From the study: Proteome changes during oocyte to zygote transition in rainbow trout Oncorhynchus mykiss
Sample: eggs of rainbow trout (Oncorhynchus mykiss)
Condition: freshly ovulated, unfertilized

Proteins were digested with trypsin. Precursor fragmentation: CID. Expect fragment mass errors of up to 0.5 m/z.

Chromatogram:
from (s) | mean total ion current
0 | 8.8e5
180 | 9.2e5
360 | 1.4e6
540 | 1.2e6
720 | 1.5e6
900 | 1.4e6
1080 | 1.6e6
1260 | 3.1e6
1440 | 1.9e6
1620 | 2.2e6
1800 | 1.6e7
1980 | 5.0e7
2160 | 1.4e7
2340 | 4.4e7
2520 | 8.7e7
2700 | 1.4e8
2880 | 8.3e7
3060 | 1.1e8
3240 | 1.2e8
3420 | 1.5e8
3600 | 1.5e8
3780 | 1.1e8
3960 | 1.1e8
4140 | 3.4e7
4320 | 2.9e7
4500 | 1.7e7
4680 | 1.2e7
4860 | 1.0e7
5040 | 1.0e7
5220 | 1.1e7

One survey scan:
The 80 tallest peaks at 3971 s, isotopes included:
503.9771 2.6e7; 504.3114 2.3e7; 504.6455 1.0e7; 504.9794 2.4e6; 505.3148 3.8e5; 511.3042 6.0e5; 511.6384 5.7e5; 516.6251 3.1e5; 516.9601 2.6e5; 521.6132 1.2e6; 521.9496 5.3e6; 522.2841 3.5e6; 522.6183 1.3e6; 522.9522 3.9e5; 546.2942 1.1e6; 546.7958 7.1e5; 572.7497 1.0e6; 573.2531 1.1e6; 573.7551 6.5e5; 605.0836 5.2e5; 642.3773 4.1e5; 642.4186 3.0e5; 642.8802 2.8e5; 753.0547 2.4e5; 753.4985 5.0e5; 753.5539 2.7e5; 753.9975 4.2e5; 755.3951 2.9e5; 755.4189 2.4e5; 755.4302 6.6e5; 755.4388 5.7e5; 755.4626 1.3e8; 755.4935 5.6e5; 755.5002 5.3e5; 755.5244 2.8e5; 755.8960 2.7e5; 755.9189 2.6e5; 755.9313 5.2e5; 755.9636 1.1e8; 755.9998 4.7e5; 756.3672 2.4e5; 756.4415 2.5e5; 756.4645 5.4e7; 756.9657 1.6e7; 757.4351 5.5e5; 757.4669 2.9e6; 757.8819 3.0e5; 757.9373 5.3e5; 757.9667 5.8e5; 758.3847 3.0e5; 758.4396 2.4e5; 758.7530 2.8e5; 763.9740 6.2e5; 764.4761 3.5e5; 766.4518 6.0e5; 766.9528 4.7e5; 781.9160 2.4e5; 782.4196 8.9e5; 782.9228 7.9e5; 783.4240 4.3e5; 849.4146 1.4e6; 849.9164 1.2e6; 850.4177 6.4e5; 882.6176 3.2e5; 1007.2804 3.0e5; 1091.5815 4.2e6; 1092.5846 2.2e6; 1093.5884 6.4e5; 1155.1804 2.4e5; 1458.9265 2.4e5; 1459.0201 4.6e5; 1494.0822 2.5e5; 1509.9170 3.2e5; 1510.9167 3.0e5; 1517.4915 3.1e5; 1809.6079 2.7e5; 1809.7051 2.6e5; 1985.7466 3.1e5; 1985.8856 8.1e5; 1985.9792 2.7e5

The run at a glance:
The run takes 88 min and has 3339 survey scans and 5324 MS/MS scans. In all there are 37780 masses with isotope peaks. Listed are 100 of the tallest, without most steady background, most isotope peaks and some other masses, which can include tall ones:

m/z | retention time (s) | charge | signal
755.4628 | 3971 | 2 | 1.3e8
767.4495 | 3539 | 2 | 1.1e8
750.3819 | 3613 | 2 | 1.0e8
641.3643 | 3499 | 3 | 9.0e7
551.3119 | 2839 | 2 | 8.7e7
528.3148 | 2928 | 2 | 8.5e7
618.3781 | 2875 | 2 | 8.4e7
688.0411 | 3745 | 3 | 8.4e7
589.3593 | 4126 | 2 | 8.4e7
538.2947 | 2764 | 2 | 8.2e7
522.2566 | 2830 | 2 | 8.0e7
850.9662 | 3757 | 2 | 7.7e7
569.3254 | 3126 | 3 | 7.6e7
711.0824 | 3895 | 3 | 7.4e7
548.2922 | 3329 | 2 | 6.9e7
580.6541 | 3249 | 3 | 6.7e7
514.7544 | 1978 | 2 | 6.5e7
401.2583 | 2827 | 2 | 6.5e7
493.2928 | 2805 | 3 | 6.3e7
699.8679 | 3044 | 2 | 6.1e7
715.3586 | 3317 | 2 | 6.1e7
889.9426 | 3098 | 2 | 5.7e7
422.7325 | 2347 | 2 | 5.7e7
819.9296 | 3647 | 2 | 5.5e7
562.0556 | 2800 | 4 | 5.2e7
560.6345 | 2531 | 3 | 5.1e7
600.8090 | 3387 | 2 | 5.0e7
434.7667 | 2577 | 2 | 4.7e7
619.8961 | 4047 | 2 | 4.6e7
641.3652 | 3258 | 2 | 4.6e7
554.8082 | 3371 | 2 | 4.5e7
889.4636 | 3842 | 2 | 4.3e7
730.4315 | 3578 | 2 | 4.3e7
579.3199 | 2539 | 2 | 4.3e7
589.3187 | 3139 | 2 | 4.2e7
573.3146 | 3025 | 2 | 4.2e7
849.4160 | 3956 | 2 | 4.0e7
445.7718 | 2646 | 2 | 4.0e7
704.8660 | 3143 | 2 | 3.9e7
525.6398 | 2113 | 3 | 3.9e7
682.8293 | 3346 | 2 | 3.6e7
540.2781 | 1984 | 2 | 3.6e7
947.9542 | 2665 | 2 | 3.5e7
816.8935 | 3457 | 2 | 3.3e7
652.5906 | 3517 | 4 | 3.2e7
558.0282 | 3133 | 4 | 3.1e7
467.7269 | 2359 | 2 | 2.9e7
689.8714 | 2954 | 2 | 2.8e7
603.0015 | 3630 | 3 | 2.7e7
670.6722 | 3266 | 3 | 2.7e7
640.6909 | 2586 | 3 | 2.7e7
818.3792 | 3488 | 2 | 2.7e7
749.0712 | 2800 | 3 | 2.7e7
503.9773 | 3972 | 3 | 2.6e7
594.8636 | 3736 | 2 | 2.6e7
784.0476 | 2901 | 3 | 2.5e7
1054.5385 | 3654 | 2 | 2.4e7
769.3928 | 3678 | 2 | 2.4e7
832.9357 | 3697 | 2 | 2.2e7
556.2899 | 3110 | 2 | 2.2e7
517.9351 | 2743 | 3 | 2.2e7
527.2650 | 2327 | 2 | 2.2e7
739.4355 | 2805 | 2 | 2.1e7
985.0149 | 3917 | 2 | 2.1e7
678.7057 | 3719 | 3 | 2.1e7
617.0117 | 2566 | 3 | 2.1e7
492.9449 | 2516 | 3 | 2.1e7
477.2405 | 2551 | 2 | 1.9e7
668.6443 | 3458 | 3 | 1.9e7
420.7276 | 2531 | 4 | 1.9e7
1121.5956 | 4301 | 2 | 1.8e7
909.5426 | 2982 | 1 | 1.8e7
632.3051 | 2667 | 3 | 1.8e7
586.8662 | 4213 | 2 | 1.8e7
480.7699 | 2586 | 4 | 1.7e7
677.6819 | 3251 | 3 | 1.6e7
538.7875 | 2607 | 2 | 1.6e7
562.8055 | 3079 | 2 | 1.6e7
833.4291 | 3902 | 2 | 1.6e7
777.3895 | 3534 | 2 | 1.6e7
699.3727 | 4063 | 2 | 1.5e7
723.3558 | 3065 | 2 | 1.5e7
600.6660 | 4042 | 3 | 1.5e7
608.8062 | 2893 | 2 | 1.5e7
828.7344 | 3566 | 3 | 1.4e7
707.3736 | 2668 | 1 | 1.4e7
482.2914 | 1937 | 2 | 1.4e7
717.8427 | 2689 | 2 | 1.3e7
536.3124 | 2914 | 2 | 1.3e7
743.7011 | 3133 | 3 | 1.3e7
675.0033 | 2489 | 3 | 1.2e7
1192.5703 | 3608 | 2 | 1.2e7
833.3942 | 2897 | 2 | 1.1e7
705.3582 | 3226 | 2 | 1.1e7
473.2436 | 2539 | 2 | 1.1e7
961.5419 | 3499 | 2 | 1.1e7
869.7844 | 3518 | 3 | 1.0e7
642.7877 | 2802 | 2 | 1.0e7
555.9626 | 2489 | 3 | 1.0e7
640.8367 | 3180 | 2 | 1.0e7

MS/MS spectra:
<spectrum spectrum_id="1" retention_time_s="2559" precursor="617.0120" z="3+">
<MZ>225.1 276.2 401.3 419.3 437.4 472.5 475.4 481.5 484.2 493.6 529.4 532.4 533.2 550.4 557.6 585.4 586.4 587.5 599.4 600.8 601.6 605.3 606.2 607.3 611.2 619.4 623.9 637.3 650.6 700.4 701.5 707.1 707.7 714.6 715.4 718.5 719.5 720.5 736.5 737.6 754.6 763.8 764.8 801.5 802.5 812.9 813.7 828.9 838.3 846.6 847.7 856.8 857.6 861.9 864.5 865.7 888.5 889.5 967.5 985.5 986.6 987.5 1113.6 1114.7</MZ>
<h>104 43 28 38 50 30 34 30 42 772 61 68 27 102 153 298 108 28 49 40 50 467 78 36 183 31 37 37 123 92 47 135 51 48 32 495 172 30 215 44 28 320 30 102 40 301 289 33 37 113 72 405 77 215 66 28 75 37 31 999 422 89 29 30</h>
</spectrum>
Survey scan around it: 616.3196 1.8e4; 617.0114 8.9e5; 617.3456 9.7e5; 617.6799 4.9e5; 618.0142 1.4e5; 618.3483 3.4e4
Suggested sequence: HSVLISVKPSSEPAIER
ID confidence: very high
Other contenders: none
Protein: Phosvitin (A0A8K9WUJ9)
Fragment ions:
ion	m/z
b2	225.1
y7(2+)	401.3
b4-H2O	419.3
b4	437.4
b9(2+)	481.5
y9(2+)	493.6
b5-H2O	532.4
b5-H2O isotope	533.2
b5	550.4
y10(2+)	557.6
y5	585.4
y5 isotope	586.4
prec-H2O(3+)	611.2
b6-H2O	619.4
y12(2+)	650.6
y13(2+)	707.1
b7-H2O	718.5
b7-H2O isotope	719.5
b7	736.5
b7 isotope	737.6
y14(2+)	763.8
y7	801.5
y7 isotope	802.5
y15(2+)	812.9
b8-H2O	846.6
b8-H2O isotope	847.7
y16(2+)	856.8
b8	864.5
b8 isotope	865.7
y8	888.5
y8 isotope	889.5
y9-H2O	967.5
y9	985.5
y9 isotope	986.6
y10	1113.6

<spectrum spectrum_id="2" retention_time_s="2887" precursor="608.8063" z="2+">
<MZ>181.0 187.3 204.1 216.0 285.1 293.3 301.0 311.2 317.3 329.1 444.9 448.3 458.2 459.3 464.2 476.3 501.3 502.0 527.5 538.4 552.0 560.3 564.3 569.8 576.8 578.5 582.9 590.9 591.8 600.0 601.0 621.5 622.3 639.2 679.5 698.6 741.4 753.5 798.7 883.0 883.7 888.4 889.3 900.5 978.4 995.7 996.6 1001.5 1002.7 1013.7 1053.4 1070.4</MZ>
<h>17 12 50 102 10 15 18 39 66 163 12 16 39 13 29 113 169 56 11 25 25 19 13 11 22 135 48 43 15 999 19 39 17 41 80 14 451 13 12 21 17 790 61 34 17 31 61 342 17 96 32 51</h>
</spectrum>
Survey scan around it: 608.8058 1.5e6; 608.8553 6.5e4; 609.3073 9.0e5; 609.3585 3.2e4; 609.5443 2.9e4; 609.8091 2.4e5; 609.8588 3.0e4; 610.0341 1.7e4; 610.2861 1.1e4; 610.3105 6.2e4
Suggested sequence: NTLFYNM[Oxidation]IGK
ID confidence: very high
Other contenders: none
Protein: Vitellogenin (vtg1, Q92093)
Fragment ions:
ion	m/z
y2	204.1
b2	216.0
b3-H2O	311.2
y3	317.3
b3	329.1
b4-H2O	458.2
y4	464.2
b4	476.3
y8(2+)	501.3
y9(2+)	552.0
y5	578.5
prec-H2O(2+)	600.0
b5-H2O	621.5
b5	639.2
y6	741.4
y7	888.4
y7 isotope	889.3
b7	900.5
b8-NH3	996.6
y8	1001.5
y8 isotope	1002.7
b8	1013.7
b9-NH3	1053.4
b9	1070.4

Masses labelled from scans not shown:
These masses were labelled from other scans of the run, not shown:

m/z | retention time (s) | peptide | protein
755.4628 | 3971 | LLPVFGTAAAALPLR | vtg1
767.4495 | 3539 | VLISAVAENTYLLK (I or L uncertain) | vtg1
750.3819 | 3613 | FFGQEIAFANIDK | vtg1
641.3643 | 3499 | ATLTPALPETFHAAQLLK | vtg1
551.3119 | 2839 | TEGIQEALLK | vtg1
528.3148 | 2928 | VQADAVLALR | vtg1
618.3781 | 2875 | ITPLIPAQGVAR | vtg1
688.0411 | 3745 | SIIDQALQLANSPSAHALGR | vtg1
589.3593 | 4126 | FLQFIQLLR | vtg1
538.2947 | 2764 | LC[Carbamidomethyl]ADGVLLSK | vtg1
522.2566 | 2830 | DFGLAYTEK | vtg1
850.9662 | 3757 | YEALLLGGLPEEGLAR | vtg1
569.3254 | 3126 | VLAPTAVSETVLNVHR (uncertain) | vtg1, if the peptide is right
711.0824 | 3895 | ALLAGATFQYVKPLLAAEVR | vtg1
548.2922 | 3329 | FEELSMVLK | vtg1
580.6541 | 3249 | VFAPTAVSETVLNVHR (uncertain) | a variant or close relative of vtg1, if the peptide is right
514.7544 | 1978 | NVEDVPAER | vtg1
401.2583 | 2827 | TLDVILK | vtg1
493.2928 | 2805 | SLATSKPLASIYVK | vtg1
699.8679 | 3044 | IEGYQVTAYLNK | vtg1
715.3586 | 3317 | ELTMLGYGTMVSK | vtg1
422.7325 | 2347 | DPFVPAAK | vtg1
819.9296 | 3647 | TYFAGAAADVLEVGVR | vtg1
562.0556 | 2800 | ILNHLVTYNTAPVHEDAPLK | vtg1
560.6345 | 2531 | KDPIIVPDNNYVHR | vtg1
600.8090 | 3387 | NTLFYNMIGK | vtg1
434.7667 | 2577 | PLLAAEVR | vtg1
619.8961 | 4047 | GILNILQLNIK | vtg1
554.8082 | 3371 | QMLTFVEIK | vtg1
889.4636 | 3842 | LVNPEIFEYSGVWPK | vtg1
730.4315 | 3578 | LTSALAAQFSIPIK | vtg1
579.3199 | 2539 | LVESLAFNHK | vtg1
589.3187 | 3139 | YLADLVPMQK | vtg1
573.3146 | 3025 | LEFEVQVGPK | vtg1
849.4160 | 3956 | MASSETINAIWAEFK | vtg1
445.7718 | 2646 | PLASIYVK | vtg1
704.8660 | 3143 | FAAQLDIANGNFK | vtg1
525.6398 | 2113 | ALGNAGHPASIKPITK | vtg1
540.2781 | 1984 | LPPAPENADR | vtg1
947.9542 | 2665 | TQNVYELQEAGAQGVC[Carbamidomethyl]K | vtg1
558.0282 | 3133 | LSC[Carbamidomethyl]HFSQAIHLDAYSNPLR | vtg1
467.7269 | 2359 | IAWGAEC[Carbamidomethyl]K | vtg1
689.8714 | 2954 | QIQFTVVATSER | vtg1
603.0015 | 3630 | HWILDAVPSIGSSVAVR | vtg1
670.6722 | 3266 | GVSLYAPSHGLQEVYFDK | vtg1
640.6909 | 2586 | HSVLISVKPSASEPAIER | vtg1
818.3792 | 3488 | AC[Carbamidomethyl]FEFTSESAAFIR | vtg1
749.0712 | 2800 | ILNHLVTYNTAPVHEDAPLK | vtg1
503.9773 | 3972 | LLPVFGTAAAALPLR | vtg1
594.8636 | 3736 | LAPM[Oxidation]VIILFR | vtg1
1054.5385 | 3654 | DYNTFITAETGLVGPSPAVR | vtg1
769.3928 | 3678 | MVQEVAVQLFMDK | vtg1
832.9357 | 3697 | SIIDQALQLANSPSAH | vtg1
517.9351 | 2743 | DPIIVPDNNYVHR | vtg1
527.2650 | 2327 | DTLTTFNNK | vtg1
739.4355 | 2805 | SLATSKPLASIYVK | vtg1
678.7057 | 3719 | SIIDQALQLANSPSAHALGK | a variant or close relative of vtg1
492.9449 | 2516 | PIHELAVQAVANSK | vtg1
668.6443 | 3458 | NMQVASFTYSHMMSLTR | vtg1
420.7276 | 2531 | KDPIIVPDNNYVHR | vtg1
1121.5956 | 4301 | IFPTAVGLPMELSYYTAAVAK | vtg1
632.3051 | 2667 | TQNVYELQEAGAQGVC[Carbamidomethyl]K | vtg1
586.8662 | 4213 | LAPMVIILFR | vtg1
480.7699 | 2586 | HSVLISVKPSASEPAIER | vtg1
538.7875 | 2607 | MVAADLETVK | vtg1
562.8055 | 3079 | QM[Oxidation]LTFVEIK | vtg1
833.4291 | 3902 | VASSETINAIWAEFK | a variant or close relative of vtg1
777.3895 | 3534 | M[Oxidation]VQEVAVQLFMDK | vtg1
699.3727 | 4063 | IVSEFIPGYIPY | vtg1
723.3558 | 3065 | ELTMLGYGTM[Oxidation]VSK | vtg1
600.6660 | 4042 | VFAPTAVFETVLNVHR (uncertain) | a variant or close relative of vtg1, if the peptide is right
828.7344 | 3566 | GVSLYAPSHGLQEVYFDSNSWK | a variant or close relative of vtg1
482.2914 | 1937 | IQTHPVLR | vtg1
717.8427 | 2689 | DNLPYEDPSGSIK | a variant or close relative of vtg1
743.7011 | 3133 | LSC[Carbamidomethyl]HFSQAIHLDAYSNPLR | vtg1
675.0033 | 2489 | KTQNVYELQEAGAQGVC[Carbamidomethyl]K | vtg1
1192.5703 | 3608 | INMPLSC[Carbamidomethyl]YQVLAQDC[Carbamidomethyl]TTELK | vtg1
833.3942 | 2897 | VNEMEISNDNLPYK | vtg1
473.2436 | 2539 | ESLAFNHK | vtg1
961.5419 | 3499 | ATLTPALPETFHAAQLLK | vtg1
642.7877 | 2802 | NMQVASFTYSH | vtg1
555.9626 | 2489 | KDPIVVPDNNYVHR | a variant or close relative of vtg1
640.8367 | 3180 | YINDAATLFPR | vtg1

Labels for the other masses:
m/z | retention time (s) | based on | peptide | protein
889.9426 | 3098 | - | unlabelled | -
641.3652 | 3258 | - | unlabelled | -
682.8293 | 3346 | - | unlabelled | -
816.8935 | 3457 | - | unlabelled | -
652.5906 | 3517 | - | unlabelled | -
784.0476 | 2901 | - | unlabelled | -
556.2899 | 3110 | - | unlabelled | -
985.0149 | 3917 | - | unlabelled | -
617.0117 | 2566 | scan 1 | HSVLISVKPSSEPAIER | Phosvitin (A0A8K9WUJ9)
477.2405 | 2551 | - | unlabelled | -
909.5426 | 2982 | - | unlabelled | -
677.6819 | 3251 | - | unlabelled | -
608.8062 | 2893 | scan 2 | NTLFYNM[Oxidation]IGK | vtg1
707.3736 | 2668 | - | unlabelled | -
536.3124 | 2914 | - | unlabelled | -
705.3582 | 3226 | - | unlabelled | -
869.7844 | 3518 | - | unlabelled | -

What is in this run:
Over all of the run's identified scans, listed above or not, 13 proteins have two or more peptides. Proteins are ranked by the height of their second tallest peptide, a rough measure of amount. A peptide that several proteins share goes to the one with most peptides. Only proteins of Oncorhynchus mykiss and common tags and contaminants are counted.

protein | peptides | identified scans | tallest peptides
Vitellogenin (vtg1, Q92093) | 359 | 1732 | 1.3e8 1.1e8 1.0e8
Trypsin (P00761, Sus scrofa), a common contaminant | 5 | 13 | 9.7e6 5.2e6 9.8e5
Vitellogenin 3, phosvitinless (vtg3, A0A8C7M1J7) | 46 | 100 | 3.4e6 2.0e6 1.8e6
Keratin, type II cytoskeletal 1 (KRT1, P04264, Homo sapiens), a common contaminant | 15 | 31 | 4.5e5 3.1e5 2.3e5
Peptidase A1 domain-containing protein (LOC118938828, A0A8C7PGZ0) | 6 | 12 | 7.8e5 2.3e5 1.7e5
Keratin, type I cytoskeletal 10 (KRT10, P13645, Homo sapiens), a common contaminant | 11 | 18 | 1.7e5 1.7e5 1.4e5
BPTI/Kunitz inhibitor domain-containing protein (GSONMT00020253001, A0A060YTG0) | 2 | 4 | 5.4e5 1.7e5
Ferritin (LOC110537946, A0A8C7R2U6) | 4 | 6 | 3.1e5 1.5e5 1.5e5
Phosvitin (A0A8K9WUJ9) | 2 | 8 | 2.1e7 6.5e4
Hemoglobin subunit alpha (HBA, P01966, Bos taurus), a common contaminant | 2 | 3 | 6.1e5 5.4e4
Keratin, type I cytoskeletal 9 (KRT9, P35527, Homo sapiens), a common contaminant | 3 | 6 | 5.9e4 4.8e4 0
Actin beta (ACTB, A0A8C7RVS9) | 3 | 5 | 4.2e4 4.0e4 1.2e4
Keratin, type II cytoskeletal 2 epidermal (KRT2, P35908, Homo sapiens), a common contaminant | 3 | 5 | 3.8e4 3.1e4 2.4e4